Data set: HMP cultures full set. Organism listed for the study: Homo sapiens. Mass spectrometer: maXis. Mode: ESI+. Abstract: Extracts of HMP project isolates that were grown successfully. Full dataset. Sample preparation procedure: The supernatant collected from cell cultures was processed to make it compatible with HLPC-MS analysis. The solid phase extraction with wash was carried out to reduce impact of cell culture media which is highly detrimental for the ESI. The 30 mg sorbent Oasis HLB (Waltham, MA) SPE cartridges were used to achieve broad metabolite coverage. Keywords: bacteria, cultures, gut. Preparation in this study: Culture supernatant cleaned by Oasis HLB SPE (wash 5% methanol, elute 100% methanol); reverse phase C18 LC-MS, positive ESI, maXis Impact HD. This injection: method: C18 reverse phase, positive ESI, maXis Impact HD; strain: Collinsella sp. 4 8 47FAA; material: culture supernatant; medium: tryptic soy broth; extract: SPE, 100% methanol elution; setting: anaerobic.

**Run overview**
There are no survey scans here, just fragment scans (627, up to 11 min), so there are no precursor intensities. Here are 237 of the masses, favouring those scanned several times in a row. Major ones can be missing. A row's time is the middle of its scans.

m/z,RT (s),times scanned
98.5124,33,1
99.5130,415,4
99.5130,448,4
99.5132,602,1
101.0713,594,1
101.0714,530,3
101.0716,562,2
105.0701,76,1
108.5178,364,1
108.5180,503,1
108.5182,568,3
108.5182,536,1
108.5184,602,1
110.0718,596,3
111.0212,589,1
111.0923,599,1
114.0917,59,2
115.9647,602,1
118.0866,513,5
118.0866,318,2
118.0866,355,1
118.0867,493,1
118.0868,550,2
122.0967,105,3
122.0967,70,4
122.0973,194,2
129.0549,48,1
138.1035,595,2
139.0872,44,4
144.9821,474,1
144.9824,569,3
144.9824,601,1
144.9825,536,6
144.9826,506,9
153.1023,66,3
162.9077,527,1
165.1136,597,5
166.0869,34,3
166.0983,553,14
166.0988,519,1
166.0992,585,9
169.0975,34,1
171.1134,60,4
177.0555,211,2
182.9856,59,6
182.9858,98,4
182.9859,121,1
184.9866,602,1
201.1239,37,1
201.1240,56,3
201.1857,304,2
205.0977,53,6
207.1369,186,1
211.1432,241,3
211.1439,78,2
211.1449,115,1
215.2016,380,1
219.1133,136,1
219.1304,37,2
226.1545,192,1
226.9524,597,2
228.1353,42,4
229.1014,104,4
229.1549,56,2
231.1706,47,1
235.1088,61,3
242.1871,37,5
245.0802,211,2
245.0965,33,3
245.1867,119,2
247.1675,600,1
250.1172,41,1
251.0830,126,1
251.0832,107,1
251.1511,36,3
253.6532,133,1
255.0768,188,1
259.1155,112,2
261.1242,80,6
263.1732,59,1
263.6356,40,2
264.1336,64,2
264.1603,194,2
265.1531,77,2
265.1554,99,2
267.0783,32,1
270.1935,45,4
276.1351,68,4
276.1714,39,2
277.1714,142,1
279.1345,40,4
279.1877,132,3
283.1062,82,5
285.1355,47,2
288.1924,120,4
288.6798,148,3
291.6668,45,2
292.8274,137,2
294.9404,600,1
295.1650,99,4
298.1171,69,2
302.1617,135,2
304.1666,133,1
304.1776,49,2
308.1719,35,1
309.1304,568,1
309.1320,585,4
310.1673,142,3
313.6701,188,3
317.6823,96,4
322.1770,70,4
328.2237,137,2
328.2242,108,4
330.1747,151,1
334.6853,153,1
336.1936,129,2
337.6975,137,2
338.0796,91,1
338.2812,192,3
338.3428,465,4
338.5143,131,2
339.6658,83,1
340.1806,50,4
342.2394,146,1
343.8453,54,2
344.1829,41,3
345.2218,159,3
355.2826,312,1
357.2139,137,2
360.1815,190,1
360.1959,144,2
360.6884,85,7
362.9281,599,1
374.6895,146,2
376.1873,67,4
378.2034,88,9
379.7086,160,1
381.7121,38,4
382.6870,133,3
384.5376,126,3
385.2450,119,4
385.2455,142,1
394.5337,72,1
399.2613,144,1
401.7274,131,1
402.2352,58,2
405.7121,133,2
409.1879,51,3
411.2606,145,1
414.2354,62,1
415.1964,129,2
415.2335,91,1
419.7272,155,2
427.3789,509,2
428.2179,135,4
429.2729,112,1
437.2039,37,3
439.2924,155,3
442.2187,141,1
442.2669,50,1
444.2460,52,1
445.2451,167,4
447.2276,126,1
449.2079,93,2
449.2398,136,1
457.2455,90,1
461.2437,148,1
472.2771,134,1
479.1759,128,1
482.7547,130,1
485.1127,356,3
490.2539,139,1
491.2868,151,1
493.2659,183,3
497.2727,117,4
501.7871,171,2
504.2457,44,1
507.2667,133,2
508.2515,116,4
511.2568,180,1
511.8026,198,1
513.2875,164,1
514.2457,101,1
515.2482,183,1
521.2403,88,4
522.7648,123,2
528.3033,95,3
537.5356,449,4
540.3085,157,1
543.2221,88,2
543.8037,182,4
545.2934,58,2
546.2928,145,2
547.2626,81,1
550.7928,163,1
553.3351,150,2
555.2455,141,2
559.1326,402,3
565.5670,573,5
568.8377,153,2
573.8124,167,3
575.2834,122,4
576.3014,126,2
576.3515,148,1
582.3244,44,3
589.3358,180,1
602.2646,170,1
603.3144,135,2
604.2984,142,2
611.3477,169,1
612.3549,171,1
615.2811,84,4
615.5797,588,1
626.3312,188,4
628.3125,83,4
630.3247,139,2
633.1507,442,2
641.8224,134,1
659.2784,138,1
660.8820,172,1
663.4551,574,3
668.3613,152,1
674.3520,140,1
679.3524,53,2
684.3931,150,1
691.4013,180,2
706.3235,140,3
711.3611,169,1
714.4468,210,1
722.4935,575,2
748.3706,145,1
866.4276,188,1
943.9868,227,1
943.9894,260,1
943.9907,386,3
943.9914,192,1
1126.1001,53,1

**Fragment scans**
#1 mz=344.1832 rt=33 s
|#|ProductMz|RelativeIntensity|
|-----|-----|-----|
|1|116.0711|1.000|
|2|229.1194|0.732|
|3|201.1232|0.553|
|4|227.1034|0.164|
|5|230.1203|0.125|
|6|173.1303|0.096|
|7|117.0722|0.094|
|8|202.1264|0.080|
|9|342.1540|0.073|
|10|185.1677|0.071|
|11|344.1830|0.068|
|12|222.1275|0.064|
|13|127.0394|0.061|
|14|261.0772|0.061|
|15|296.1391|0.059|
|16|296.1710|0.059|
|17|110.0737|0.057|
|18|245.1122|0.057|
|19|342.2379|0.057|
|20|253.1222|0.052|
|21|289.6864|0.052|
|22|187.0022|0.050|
Tentatively Val-Glu-Pro, CC(C)C(N)C(=O)NC(CCC(=O)O)C(=O)N1CCCC1C(=O)O or a related isomer (C15H25N3O6, [M+H]+). Likely class: Carboxylic acids and derivatives.
Peaks: 344.1830 precursor; 245.1122 C10H17N2O5+; 229.1194 C10H17N2O4+; 227.1034 C10H15N2O4+; 201.1232 C9H17N2O3+; 127.0394 C6H7O3+; 116.0711 C5H10NO2+

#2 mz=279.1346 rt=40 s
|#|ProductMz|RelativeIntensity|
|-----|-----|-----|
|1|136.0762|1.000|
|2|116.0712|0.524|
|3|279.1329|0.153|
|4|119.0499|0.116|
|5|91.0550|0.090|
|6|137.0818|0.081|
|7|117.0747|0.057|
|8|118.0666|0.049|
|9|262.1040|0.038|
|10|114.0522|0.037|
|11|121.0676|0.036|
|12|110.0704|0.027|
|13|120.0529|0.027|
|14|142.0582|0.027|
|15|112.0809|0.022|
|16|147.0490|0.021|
Tentative: tyrosyl-proline (C14H18N2O4, [M+H]+), NC(Cc1ccc(O)cc1)C(=O)N1CCCC1C(=O)O, or a close isomer. Belongs to Carboxylic acids and derivatives.
Peaks: 279.1329 precursor; 136.0762 C8H10NO+; 119.0499 C8H7O+; 116.0712 C5H10NO2+; 91.0550 C7H7+

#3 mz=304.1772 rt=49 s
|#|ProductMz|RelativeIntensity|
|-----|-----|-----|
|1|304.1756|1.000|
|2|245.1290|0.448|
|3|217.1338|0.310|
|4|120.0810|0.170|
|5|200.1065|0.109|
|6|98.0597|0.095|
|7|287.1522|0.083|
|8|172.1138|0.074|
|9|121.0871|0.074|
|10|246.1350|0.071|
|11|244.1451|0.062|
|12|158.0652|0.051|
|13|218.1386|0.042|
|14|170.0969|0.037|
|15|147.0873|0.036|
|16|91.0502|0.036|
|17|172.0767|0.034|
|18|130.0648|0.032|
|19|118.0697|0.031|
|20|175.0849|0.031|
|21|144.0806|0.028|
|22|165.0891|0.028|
Likely N=C(N)NCCCC1NC(=O)C(Cc2ccccc2)NC1=O or a close isomer (C15H21N5O2, [M+H]+). Likely class: Carboxylic acids and derivatives.
Peaks: 304.1756 precursor; 245.1290 C14H17N2O2+; 244.1451 C14H18N3O+; 217.1338 C13H17N2O+; 200.1065 C13H14NO+; 170.0969 C12H12N+; 147.0873 C4H11N4O2+; 144.0806 C10H10N+; 130.0648 C9H8N+; 120.0810 C8H10N+; 98.0597 C5H8NO+; 91.0502 C2H7N2O2+

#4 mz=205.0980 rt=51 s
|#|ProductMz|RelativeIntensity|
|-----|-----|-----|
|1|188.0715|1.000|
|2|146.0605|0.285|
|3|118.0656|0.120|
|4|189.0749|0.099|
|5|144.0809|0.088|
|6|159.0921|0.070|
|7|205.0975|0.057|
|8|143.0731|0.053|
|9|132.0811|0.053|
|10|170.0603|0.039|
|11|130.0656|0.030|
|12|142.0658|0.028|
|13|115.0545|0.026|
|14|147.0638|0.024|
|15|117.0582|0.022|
Tryptophan, C11H12N2O2, [M+H]+, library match (level 2). SMILES c12ccccc1[nH]cc2CC(N)C(=O)O The isomer O=C(O)CNCc1c[nH]c2ccccc12 fits about as well. Compound class: Indoles and derivatives.
Peaks: 205.0975 precursor; 188.0715 C11H10NO2+; 170.0603 C11H8NO+; 159.0921 C10H11N2+; 146.0605 C9H8NO+; 144.0809 C10H10N+; 142.0658 C10H8N+; 132.0811 C9H10N+; 130.0656 C9H8N+; 118.0656 C8H8N+; 115.0545 C9H7+

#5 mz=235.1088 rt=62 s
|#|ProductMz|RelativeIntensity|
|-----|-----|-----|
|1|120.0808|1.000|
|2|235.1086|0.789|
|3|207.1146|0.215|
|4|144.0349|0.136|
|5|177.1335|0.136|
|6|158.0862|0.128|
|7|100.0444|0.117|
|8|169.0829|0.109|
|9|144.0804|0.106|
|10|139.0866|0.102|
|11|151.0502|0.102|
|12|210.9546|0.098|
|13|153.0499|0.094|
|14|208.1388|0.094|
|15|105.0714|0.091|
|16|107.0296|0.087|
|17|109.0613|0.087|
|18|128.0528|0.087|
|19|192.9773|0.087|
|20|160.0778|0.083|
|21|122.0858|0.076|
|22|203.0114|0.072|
Tentatively CYCLO(-PHE-SER), O=C1NC(Cc2ccccc2)C(=O)NC1CO or a related isomer (C12H14N2O3, [M+H]+). Likely class: Carboxylic acids and derivatives. A better scan would help confirm this.
Peaks: 235.1086 precursor; 151.0502 C7H7N2O2+; 144.0804 C10H10N+; 139.0866 C7H11N2O+; 120.0808 C8H10N+; 109.0613 C2H9N2O3+

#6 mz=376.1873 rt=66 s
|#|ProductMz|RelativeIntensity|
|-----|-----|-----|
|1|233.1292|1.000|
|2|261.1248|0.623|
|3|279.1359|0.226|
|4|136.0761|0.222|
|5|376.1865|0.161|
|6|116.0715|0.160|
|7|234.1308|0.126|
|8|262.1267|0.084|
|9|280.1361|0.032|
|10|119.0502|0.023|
Likely Pro-Tyr-Pro, O=C(NC(Cc1ccc(O)cc1)C(=O)N1CCCC1C(=O)O)C1CCCN1 or a close isomer (C19H25N3O5, [M+H]+).
Peaks: 376.1865 precursor; 279.1359 C17H17N3O+•; 261.1248 C17H15N3+•; 233.1292 C13H17N2O2+; 136.0761 C8H10NO+

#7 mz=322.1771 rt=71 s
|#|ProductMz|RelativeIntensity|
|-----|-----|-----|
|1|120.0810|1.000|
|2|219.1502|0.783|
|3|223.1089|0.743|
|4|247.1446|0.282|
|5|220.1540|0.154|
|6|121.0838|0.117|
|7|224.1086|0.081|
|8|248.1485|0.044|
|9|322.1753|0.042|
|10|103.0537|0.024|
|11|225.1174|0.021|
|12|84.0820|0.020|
Likely Val-Phe-Gly, CC(C)C(N)C(=O)NC(Cc1ccccc1)C(=O)NCC(=O)O or a close isomer (C16H23N3O4, [M+H]+). Likely class: Polypeptides.
Peaks: 322.1753 precursor; 247.1446 C14H19N2O2+; 223.1089 C14H13N3+•; 219.1502 C13H19N2O+; 120.0810 C8H10N+

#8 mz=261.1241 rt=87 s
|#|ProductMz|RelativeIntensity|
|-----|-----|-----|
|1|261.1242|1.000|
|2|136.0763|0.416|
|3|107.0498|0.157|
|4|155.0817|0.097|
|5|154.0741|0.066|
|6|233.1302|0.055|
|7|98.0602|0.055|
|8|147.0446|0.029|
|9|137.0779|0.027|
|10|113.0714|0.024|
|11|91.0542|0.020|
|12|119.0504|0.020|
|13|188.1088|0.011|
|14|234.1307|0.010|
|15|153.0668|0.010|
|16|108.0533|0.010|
Level 3: C14H16N2O3 | [M+H]+ | cyclo(tyrosyl-prolyl) or isomer | c1cc(O)ccc1CC1N=C(O)C2CCCN2C1=O. (Carboxylic acids and derivatives).
Peaks: 261.1242 precursor; 155.0817 C7H11N2O2+; 154.0741 C7H10N2O2+•; 147.0446 C9H7O2+; 136.0763 C8H10NO+; 113.0714 C5H9N2O+; 107.0498 C7H7O+; 98.0602 C5H8NO+; 91.0542 C7H7+

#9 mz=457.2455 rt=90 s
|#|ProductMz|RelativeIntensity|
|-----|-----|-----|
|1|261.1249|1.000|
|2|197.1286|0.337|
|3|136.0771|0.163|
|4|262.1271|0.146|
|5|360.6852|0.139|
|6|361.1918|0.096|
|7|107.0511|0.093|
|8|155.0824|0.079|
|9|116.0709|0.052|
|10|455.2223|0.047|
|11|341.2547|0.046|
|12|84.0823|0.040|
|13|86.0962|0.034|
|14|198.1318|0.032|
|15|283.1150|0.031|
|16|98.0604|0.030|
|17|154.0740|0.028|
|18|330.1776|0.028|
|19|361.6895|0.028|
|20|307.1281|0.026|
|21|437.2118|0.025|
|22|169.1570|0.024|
Tentatively Mabetailiamide, CC(C)C1NC(=O)C2CCCN2C(=O)C(Cc2ccc(O)cc2)NC(=O)C2CCCN2C1=O or a related isomer (C24H32N4O5, [M+H]+). Likely class: Carboxylic acids and derivatives.
Peaks: 361.1918 C23H25N2O2+; 197.1286 C10H17N2O2+; 116.0709 C5H10NO2+

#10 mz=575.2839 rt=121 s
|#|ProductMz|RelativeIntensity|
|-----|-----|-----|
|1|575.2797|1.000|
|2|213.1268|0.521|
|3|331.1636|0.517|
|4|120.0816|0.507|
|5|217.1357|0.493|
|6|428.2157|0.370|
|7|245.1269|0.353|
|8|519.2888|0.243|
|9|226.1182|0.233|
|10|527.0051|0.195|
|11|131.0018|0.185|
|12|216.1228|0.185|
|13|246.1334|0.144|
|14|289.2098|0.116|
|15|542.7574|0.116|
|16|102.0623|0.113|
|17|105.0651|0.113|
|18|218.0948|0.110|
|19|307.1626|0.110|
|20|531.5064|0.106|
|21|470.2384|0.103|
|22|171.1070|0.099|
Tentatively NC(=O)CCC(NC(=O)C1CCCN1C(=O)C1CCCN1C(=O)C(N)Cc1ccccc1)C(=O)NC(CO)C(=O)O or a related isomer (C27H38N6O8, [M+H]+). Likely class: Polypeptides. A better scan would help confirm this.
Peaks: 575.2797 precursor; 519.2888 C25H39N6O6+; 470.2384 C24H32N5O5+; 331.1636 C18H23N2O4+; 245.1269 C14H17N2O2+; 226.1182 C10H16N3O3+; 218.0948 C16H12N+; 213.1268 C15H17O+; 120.0816 C8H10N+; 105.0651 C3H9N2O2+

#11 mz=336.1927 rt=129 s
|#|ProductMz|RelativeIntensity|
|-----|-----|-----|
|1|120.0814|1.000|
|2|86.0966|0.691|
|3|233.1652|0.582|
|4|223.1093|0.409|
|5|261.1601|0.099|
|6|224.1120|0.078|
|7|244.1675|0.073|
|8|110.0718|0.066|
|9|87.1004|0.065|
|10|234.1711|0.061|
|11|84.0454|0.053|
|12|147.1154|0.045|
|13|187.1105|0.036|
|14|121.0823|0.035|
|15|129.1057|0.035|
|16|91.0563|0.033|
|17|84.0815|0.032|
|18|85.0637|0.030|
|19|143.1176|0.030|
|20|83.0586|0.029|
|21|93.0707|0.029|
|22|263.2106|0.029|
Tentatively Leu-Phe-Gly, CC(C)CC(N)C(=O)NC(Cc1ccccc1)C(=O)NCC(=O)O or a related isomer (C17H25N3O4, [M+H]+). Likely class: Polypeptides.
Peaks: 261.1601 C15H21N2O2+; 244.1675 C16H22NO+; 233.1652 C14H21N2O+; 223.1093 C14H13N3+•; 147.1154 C11H15+; 120.0814 C8H10N+; 110.0718 C5H8N3+; 86.0966 C5H12N+; 84.0454 C4H6NO+
Structure candidates for C17H25N3O4 [M+H]+, most likely first: Leu-Phe-Gly, CC(C)CC(N)C(=O)NC(Cc1ccccc1)C(=O)NCC(=O)O: 0.38; Ile-Phe-Gly, CCC(C)C(N)C(=O)NC(Cc1ccccc1)C(=O)NCC(=O)O: 0.07; something else: 0.55

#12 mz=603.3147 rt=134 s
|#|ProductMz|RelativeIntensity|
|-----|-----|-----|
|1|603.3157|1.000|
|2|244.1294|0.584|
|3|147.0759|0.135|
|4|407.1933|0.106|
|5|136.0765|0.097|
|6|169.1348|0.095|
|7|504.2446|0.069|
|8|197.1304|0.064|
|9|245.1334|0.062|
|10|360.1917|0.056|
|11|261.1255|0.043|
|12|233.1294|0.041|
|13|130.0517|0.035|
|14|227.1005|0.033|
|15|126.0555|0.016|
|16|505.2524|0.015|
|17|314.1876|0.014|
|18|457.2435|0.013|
Likely CC(C)C(N)C(=O)N1CCCC1C(=O)NC(Cc1ccc(O)cc1)C(=O)N1CCCC1C(=O)NC(CCC(N)=O)C(=O)O or a close isomer (C29H42N6O8, [M+H]+). Likely class: Polypeptides.
Peaks: 603.3157 precursor; 504.2446 C24H34N5O7+; 360.1917 C19H26N3O4+; 261.1255 C19H17O+; 244.1294 C10H18N3O4+; 233.1294 C13H17N2O2+; 197.1304 C15H17+; 147.0759 C5H11N2O3+; 136.0765 C8H10NO+

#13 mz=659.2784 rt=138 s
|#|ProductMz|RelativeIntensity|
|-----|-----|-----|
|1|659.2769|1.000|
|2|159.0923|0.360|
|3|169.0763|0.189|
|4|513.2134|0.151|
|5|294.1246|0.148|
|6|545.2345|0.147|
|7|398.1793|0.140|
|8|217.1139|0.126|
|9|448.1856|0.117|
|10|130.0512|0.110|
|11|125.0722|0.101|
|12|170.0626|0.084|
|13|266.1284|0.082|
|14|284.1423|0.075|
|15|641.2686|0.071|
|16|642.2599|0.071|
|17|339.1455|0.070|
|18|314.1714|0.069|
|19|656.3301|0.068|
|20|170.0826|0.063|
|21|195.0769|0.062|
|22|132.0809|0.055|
Tentatively NC(=O)CCC(NC(=O)C(CC(=O)O)NC(=O)C(Cc1c[nH]c2ccccc12)NC(=O)C1CCCN1C(=O)C(N)CC(N)=O)C(=O)O or a related isomer (C29H38N8O10, [M+H]+). Likely class: Polypeptides.
Peaks: 659.2769 precursor; 641.2686 C29H37N8O9+; 545.2345 C25H33N6O8+; 266.1284 C16H16N3O+; 195.0769 C9H11N2O3+; 169.0763 C11H9N2+; 159.0923 C10H11N2+; 132.0809 C9H10N+; 130.0512 C8H6N2+•

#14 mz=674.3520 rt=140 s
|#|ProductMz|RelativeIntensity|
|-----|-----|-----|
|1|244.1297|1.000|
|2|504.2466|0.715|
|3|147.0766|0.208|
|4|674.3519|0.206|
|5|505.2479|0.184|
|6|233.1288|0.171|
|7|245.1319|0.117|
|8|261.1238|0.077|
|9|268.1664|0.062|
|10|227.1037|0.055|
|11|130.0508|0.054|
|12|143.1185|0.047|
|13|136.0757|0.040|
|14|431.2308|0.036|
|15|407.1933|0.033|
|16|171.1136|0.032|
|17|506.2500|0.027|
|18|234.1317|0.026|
Tentatively CC(N)C(=O)NC(C(=O)N1CCCC1C(=O)NC(Cc1ccc(O)cc1)C(=O)N1CCCC1C(=O)NC(CCC(N)=O)C(=O)O)C(C)C or a related isomer (C32H47N7O9, [M+H]+).
Peaks: 674.3519 precursor; 261.1238 C14H17N2O3+; 233.1288 C13H17N2O2+; 147.0766 C5H11N2O3+; 143.1185 C7H15N2O+; 136.0757 C8H10NO+

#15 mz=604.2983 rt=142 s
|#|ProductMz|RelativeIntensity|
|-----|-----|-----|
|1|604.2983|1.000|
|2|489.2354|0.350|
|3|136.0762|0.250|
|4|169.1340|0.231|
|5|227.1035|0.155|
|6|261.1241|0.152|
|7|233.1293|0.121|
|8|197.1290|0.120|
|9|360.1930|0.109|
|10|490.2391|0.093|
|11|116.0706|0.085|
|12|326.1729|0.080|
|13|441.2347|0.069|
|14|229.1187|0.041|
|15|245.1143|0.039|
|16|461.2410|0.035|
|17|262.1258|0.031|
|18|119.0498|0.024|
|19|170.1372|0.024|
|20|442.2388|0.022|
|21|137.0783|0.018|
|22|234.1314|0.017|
Likely beta-casochemotide-1, CC(C)C(NC(=O)C1CCCN1C(=O)C(N)Cc1ccc(O)cc1)C(=O)NC(CCC(=O)O)C(=O)N1CCCC1C(=O)O or a close isomer (C29H41N5O9, [M+H]+). Likely class: Polypeptides.
Peaks: 604.2983 precursor; 326.1729 C20H24NO3+; 261.1241 C14H17N2O3+; 233.1293 C13H17N2O2+; 229.1187 C10H17N2O4+; 227.1035 C10H15N2O4+; 197.1290 C10H17N2O2+; 169.1340 C9H17N2O+; 136.0762 C8H10NO+; 119.0498 C8H7O+; 116.0706 C5H10NO2+

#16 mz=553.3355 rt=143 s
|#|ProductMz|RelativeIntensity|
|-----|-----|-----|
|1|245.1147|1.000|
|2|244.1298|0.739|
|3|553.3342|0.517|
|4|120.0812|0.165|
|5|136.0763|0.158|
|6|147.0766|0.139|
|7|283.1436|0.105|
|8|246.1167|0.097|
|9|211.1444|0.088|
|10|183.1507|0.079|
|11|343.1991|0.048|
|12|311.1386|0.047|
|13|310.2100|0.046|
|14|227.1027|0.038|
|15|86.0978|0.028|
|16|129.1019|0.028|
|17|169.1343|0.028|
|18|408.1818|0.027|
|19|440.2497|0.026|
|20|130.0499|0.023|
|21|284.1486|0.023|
Tentatively CC(C)CC(N)C(=O)N1CCCC1C(=O)NC(C(=O)N1CCCC1C(=O)NC(CCC(N)=O)C(=O)O)C(C)C or a related isomer (C26H44N6O7, [M+H]+).
Peaks: 553.3342 precursor; 283.1436 C17H19N2O2+; 211.1444 C11H19N2O2+; 147.0766 C5H11N2O3+; 136.0763 C8H10NO+; 120.0812 C8H10N+

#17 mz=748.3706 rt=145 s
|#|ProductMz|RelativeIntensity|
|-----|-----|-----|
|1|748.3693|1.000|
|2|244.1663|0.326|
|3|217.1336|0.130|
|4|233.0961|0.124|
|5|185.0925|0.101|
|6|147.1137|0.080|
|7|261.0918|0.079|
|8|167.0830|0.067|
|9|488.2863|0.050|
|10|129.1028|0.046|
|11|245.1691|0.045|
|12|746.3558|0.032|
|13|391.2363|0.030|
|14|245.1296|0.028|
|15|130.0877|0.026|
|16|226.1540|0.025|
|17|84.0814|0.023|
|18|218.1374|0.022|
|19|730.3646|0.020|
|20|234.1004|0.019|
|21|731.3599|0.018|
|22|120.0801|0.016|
Likely CSCCC(NC(=O)C(N)CCC(=O)O)C(=O)N1CCCC1C(=O)NC(Cc1ccccc1)C(=O)N1CCCC1C(=O)NC(CCCCN)C(=O)O or a close isomer (C35H53N7O9S, [M+H]+). Likely class: Polypeptides.
Peaks: 748.3693 precursor; 226.1540 C11H20N3O2+; 217.1336 C13H17N2O+; 185.0925 C8H13N2O3+; 129.1028 C6H13N2O+; 120.0801 C8H10N+; 84.0814 C5H10N+

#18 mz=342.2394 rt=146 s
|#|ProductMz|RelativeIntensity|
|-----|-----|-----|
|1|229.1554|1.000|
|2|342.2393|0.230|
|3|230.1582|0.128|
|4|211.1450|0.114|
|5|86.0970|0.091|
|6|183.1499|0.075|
diprotin A, C17H31N3O4, [M+H]+, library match (level 2). SMILES CCC(C)C(N)C(=O)N1CCCC1C(=O)NC(C(=O)O)C(C)CC No standard was run, so an isomer is possible. (Organic acids and derivatives > Carboxylic acids and derivatives).
Peaks: 342.2393 precursor; 229.1554 C11H21N2O3+; 211.1450 C11H19N2O2+; 183.1499 C10H19N2O+; 86.0970 C5H12N+

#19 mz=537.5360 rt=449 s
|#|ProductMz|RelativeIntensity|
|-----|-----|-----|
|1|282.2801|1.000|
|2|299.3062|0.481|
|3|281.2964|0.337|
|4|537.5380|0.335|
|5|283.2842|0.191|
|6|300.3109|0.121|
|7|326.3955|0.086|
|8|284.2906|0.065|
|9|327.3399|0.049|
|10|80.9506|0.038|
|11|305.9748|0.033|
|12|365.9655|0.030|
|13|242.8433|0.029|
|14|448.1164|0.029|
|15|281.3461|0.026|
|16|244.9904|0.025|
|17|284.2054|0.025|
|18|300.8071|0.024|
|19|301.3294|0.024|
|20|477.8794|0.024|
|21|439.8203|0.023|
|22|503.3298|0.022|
Tentatively N-[2-(hexadecanoylamino)ethyl]hexadecanamide, CCCCCCCCCCCCCCCC(=O)NCCNC(=O)CCCCCCCCCCCCCCC or a related isomer (C34H68N2O2, [M+H]+). Likely class: Fatty Acyls.
Peaks: 537.5380 precursor; 299.3062 C18H39N2O+; 282.2801 C18H36NO+; 281.2964 C18H37N2+

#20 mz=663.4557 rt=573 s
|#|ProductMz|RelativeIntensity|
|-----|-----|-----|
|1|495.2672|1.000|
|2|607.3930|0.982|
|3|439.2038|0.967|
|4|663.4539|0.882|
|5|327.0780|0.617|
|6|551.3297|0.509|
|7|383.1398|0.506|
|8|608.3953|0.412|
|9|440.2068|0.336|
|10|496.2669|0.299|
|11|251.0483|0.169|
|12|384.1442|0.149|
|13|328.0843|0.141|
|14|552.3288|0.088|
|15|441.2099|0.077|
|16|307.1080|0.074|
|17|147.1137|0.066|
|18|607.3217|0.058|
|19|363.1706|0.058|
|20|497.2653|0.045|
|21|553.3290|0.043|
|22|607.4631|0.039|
Tris(2,4-di-tert-butylphenyl)phosphate, C42H63O4P, [M+H]+, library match (level 2). SMILES CC(C)(C)c1ccc(OP(=O)(Oc2ccc(C(C)(C)C)cc2C(C)(C)C)Oc2ccc(C(C)(C)C)cc2C(C)(C)C)c(C(C)(C)C)c1. Compound class: Organic phosphoric acids and derivatives.
Peaks: 663.4539 precursor; 607.3930 C38H56O4P+; 551.3297 C34H48O4P+; 495.2672 C30H40O4P+; 439.2038 C26H32O4P+; 383.1398 C22H24O4P+

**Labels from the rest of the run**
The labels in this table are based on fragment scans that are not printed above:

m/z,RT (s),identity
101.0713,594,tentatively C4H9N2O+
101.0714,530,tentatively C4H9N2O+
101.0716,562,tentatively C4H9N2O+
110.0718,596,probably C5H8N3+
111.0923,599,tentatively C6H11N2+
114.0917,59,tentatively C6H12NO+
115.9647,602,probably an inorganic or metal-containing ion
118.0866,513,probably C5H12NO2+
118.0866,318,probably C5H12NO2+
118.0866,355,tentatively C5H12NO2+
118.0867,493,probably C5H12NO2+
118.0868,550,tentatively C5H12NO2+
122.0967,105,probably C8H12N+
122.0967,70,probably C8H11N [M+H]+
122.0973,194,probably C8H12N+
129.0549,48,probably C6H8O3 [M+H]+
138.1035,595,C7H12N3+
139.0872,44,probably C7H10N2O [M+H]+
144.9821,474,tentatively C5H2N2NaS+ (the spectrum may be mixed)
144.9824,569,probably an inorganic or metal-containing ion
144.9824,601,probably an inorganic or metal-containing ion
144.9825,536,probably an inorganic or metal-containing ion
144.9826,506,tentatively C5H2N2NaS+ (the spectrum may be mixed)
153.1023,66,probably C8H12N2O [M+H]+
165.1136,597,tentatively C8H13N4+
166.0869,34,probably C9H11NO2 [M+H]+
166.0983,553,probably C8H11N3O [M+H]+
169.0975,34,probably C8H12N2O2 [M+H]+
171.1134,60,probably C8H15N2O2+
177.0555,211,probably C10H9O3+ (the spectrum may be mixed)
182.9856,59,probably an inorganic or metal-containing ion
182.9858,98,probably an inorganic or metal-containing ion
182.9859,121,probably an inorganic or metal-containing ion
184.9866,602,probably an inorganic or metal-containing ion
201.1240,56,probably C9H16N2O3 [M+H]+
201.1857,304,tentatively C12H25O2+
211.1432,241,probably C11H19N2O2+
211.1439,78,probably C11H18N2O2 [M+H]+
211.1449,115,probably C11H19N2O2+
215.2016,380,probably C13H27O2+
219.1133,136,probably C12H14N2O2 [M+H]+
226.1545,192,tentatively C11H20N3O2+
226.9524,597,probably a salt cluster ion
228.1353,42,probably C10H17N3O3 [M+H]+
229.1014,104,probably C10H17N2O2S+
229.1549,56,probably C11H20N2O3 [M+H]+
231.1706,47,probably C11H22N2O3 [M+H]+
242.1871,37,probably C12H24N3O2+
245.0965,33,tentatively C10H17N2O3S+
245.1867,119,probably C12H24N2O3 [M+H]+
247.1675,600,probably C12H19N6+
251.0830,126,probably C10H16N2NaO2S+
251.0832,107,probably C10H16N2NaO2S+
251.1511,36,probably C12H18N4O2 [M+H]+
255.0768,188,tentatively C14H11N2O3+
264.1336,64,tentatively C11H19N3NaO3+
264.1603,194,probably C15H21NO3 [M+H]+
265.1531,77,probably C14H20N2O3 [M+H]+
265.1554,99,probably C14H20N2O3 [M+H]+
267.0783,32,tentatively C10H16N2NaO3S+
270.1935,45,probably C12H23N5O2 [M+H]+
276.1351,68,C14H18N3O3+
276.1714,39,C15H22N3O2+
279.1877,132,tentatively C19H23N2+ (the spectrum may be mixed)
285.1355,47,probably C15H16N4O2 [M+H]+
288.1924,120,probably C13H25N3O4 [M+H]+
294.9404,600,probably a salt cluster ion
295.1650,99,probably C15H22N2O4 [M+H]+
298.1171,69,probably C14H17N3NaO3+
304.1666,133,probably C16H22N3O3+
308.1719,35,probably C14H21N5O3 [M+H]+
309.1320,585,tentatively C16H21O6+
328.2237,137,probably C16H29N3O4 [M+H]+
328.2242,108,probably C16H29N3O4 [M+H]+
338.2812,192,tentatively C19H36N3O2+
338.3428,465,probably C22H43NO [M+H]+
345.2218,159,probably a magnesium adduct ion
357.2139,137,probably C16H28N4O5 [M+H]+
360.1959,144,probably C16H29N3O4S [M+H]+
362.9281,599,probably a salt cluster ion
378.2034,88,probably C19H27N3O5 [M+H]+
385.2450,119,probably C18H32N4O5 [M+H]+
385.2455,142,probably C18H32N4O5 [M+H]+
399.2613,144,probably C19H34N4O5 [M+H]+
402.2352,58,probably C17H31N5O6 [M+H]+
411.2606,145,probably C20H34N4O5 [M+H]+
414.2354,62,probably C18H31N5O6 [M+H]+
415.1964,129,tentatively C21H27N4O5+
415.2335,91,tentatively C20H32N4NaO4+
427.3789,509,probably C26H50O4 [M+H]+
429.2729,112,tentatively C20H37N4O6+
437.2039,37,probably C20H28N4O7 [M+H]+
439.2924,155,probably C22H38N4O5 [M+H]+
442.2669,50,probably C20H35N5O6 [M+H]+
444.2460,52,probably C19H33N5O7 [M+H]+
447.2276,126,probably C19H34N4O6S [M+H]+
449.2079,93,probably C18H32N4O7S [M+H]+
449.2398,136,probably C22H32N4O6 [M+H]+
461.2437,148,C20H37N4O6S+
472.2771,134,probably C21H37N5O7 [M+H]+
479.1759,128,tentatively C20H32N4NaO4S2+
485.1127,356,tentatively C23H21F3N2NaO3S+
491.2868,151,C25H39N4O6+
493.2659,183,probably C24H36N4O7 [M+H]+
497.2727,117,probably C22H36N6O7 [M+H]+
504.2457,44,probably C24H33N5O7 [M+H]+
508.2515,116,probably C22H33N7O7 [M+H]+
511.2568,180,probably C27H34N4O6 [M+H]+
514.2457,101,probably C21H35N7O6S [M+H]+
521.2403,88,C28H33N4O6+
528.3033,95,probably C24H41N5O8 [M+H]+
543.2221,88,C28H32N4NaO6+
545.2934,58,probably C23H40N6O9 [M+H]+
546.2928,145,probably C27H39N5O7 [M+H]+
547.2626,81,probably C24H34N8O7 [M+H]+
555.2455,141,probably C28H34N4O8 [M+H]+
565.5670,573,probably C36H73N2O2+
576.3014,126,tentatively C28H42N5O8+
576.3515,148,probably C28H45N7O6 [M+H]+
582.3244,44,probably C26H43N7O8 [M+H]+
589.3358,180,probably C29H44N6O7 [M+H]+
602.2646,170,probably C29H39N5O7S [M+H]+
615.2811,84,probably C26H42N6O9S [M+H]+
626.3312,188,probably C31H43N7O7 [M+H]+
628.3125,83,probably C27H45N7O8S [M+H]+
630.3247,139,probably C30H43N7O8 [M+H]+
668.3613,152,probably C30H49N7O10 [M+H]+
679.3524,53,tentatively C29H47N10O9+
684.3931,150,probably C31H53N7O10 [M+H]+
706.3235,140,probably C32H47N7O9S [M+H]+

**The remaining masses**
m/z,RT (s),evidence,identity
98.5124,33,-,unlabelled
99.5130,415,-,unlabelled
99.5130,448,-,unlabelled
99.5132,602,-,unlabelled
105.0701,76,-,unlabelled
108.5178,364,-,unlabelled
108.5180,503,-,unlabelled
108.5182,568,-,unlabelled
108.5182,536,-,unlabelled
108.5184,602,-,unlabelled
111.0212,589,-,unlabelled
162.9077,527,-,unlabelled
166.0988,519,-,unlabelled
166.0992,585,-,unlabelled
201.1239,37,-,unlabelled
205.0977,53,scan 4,"putatively Tryptophan or an isomer, C11H12N2O2 [M+H]+"
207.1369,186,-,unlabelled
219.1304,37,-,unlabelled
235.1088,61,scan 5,"tentatively CYCLO(-PHE-SER) or an isomer, C12H14N2O3 [M+H]+"
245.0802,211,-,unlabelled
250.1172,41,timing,probably [M+Na]+ of the molecule that gives 228.1353 (C10H17N3O3)
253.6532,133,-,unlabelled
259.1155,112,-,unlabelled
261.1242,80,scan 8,"tentatively cyclo(tyrosyl-prolyl) or an isomer, C14H16N2O3 [M+H]+"
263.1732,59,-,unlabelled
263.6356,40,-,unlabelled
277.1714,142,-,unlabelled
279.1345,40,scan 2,"tentatively tyrosyl-proline or an isomer, C14H18N2O4 [M+H]+"
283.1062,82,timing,probably [M+Na]+ of the molecule that gives 261.1242 (tentatively cyclo(tyrosyl-prolyl) or an isomer)
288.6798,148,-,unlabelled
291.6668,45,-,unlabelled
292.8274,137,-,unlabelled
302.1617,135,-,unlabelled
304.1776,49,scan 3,"likely N=C(N)NCCCC1NC(=O)C(Cc2ccccc2)NC1=O or an isomer, C15H21N5O2 [M+H]+"
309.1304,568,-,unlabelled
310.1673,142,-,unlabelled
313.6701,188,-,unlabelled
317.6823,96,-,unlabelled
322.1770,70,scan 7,"likely Val-Phe-Gly or an isomer, C16H23N3O4 [M+H]+"
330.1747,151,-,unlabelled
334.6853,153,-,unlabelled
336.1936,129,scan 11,"tentatively Leu-Phe-Gly or an isomer, C17H25N3O4 [M+H]+"
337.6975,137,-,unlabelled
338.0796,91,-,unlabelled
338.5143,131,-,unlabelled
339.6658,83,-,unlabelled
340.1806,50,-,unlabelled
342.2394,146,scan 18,"putatively diprotin A or an isomer, C17H31N3O4 [M+H]+"
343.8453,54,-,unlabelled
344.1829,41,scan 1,"tentatively Val-Glu-Pro or an isomer, C15H25N3O6 [M+H]+"
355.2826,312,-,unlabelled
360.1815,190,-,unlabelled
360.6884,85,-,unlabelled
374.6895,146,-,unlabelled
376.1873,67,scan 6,"likely Pro-Tyr-Pro or an isomer, C19H25N3O5 [M+H]+"
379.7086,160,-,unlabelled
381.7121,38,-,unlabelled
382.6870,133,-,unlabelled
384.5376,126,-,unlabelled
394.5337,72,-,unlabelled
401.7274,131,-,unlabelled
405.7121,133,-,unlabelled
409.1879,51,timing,probably [2M+H]+ of the molecule that gives 205.0977 (putatively Tryptophan or an isomer)
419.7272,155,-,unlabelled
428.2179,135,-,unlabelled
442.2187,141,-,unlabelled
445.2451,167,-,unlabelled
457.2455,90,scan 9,"tentatively Mabetailiamide or an isomer, C24H32N4O5 [M+H]+"
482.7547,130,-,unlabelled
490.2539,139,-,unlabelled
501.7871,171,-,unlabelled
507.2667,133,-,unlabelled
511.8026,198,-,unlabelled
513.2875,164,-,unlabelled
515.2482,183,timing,probably [M+Na]+ of the molecule that gives 493.2659 (C24H36N4O7)
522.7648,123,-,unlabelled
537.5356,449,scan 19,"tentatively N-[2-(hexadecanoylamino)ethyl]hexadecanamide or an isomer, C34H68N2O2 [M+H]+, usually a lab contaminant"
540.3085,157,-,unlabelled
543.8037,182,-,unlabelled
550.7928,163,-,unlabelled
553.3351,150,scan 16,"tentatively CC(C)CC(N)C(=O)N1CCCC1C(=O)NC(C(=O)N1CCCC1C(=O)NC(CCC(N)=O)C(=O)O)C(C)C or an isomer, C26H44N6O7 [M+H]+"
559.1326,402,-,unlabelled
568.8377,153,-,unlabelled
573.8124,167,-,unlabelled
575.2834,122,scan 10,"tentatively NC(=O)CCC(NC(=O)C1CCCN1C(=O)C1CCCN1C(=O)C(N)Cc1ccccc1)C(=O)NC(CO)C(=O)O or an isomer, C27H38N6O8 [M+H]+"
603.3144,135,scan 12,"likely CC(C)C(N)C(=O)N1CCCC1C(=O)NC(Cc1ccc(O)cc1)C(=O)N1CCCC1C(=O)NC(CCC(N)=O)C(=O)O or an isomer, C29H42N6O8 [M+H]+"
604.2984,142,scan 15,"likely beta-casochemotide-1 or an isomer, C29H41N5O9 [M+H]+"
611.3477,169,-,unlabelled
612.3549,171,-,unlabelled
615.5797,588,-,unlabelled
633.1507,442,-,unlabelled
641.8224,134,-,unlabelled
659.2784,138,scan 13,"tentatively NC(=O)CCC(NC(=O)C(CC(=O)O)NC(=O)C(Cc1c[nH]c2ccccc12)NC(=O)C1CCCN1C(=O)C(N)CC(N)=O)C(=O)O or an isomer, C29H38N8O10 [M+H]+"
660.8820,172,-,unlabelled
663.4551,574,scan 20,"putatively Tris(2,4-di-tert-butylphenyl)phosphate, C42H63O4P [M+H]+, usually a lab contaminant"
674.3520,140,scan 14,"tentatively CC(N)C(=O)NC(C(=O)N1CCCC1C(=O)NC(Cc1ccc(O)cc1)C(=O)N1CCCC1C(=O)NC(CCC(N)=O)C(=O)O)C(C)C or an isomer, C32H47N7O9 [M+H]+"
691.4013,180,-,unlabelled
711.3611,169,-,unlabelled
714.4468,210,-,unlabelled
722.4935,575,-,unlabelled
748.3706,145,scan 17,"likely CSCCC(NC(=O)C(N)CCC(=O)O)C(=O)N1CCCC1C(=O)NC(Cc1ccccc1)C(=O)N1CCCC1C(=O)NC(CCCCN)C(=O)O or an isomer, C35H53N7O9S [M+H]+"
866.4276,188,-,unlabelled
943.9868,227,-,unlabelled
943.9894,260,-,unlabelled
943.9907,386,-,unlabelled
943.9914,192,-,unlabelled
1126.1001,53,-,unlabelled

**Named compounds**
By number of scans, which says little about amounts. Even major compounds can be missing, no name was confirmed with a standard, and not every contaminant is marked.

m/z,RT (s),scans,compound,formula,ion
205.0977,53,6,putatively Tryptophan or an isomer,C11H12N2O2,[M+H]+
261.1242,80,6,tentatively cyclo(tyrosyl-prolyl) or an isomer,C14H16N2O3,[M+H]+
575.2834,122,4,tentatively NC(=O)CCC(NC(=O)C1CCCN1C(=O)C1CCCN1C(=O)C(N)Cc1ccccc1)C(=O)NC(CO)C(=O)O or an isomer,C27H38N6O8,[M+H]+
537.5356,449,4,"tentatively N-[2-(hexadecanoylamino)ethyl]hexadecanamide or an isomer, usually a lab contaminant",C34H68N2O2,[M+H]+
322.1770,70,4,likely Val-Phe-Gly or an isomer,C16H23N3O4,[M+H]+
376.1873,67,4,likely Pro-Tyr-Pro or an isomer,C19H25N3O5,[M+H]+
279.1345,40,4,tentatively tyrosyl-proline or an isomer,C14H18N2O4,[M+H]+
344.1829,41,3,tentatively Val-Glu-Pro or an isomer,C15H25N3O6,[M+H]+
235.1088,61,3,tentatively CYCLO(-PHE-SER) or an isomer,C12H14N2O3,[M+H]+
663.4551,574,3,"putatively Tris(2,4-di-tert-butylphenyl)phosphate, usually a lab contaminant",C42H63O4P,[M+H]+
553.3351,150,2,tentatively CC(C)CC(N)C(=O)N1CCCC1C(=O)NC(C(=O)N1CCCC1C(=O)NC(CCC(N)=O)C(=O)O)C(C)C or an isomer,C26H44N6O7,[M+H]+
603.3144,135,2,likely CC(C)C(N)C(=O)N1CCCC1C(=O)NC(Cc1ccc(O)cc1)C(=O)N1CCCC1C(=O)NC(CCC(N)=O)C(=O)O or an isomer,C29H42N6O8,[M+H]+
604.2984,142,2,likely beta-casochemotide-1 or an isomer,C29H41N5O9,[M+H]+
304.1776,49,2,likely N=C(N)NCCCC1NC(=O)C(Cc2ccccc2)NC1=O or an isomer,C15H21N5O2,[M+H]+
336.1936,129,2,tentatively Leu-Phe-Gly or an isomer,C17H25N3O4,[M+H]+
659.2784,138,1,tentatively NC(=O)CCC(NC(=O)C(CC(=O)O)NC(=O)C(Cc1c[nH]c2ccccc12)NC(=O)C1CCCN1C(=O)C(N)CC(N)=O)C(=O)O or an isomer,C29H38N8O10,[M+H]+
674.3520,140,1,tentatively CC(N)C(=O)NC(C(=O)N1CCCC1C(=O)NC(Cc1ccc(O)cc1)C(=O)N1CCCC1C(=O)NC(CCC(N)=O)C(=O)O)C(C)C or an isomer,C32H47N7O9,[M+H]+
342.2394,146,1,putatively diprotin A or an isomer,C17H31N3O4,[M+H]+
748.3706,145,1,likely CSCCC(NC(=O)C(N)CCC(=O)O)C(=O)N1CCCC1C(=O)NC(Cc1ccccc1)C(=O)N1CCCC1C(=O)NC(CCCCN)C(=O)O or an isomer,C35H53N7O9S,[M+H]+
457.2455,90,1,tentatively Mabetailiamide or an isomer,C24H32N4O5,[M+H]+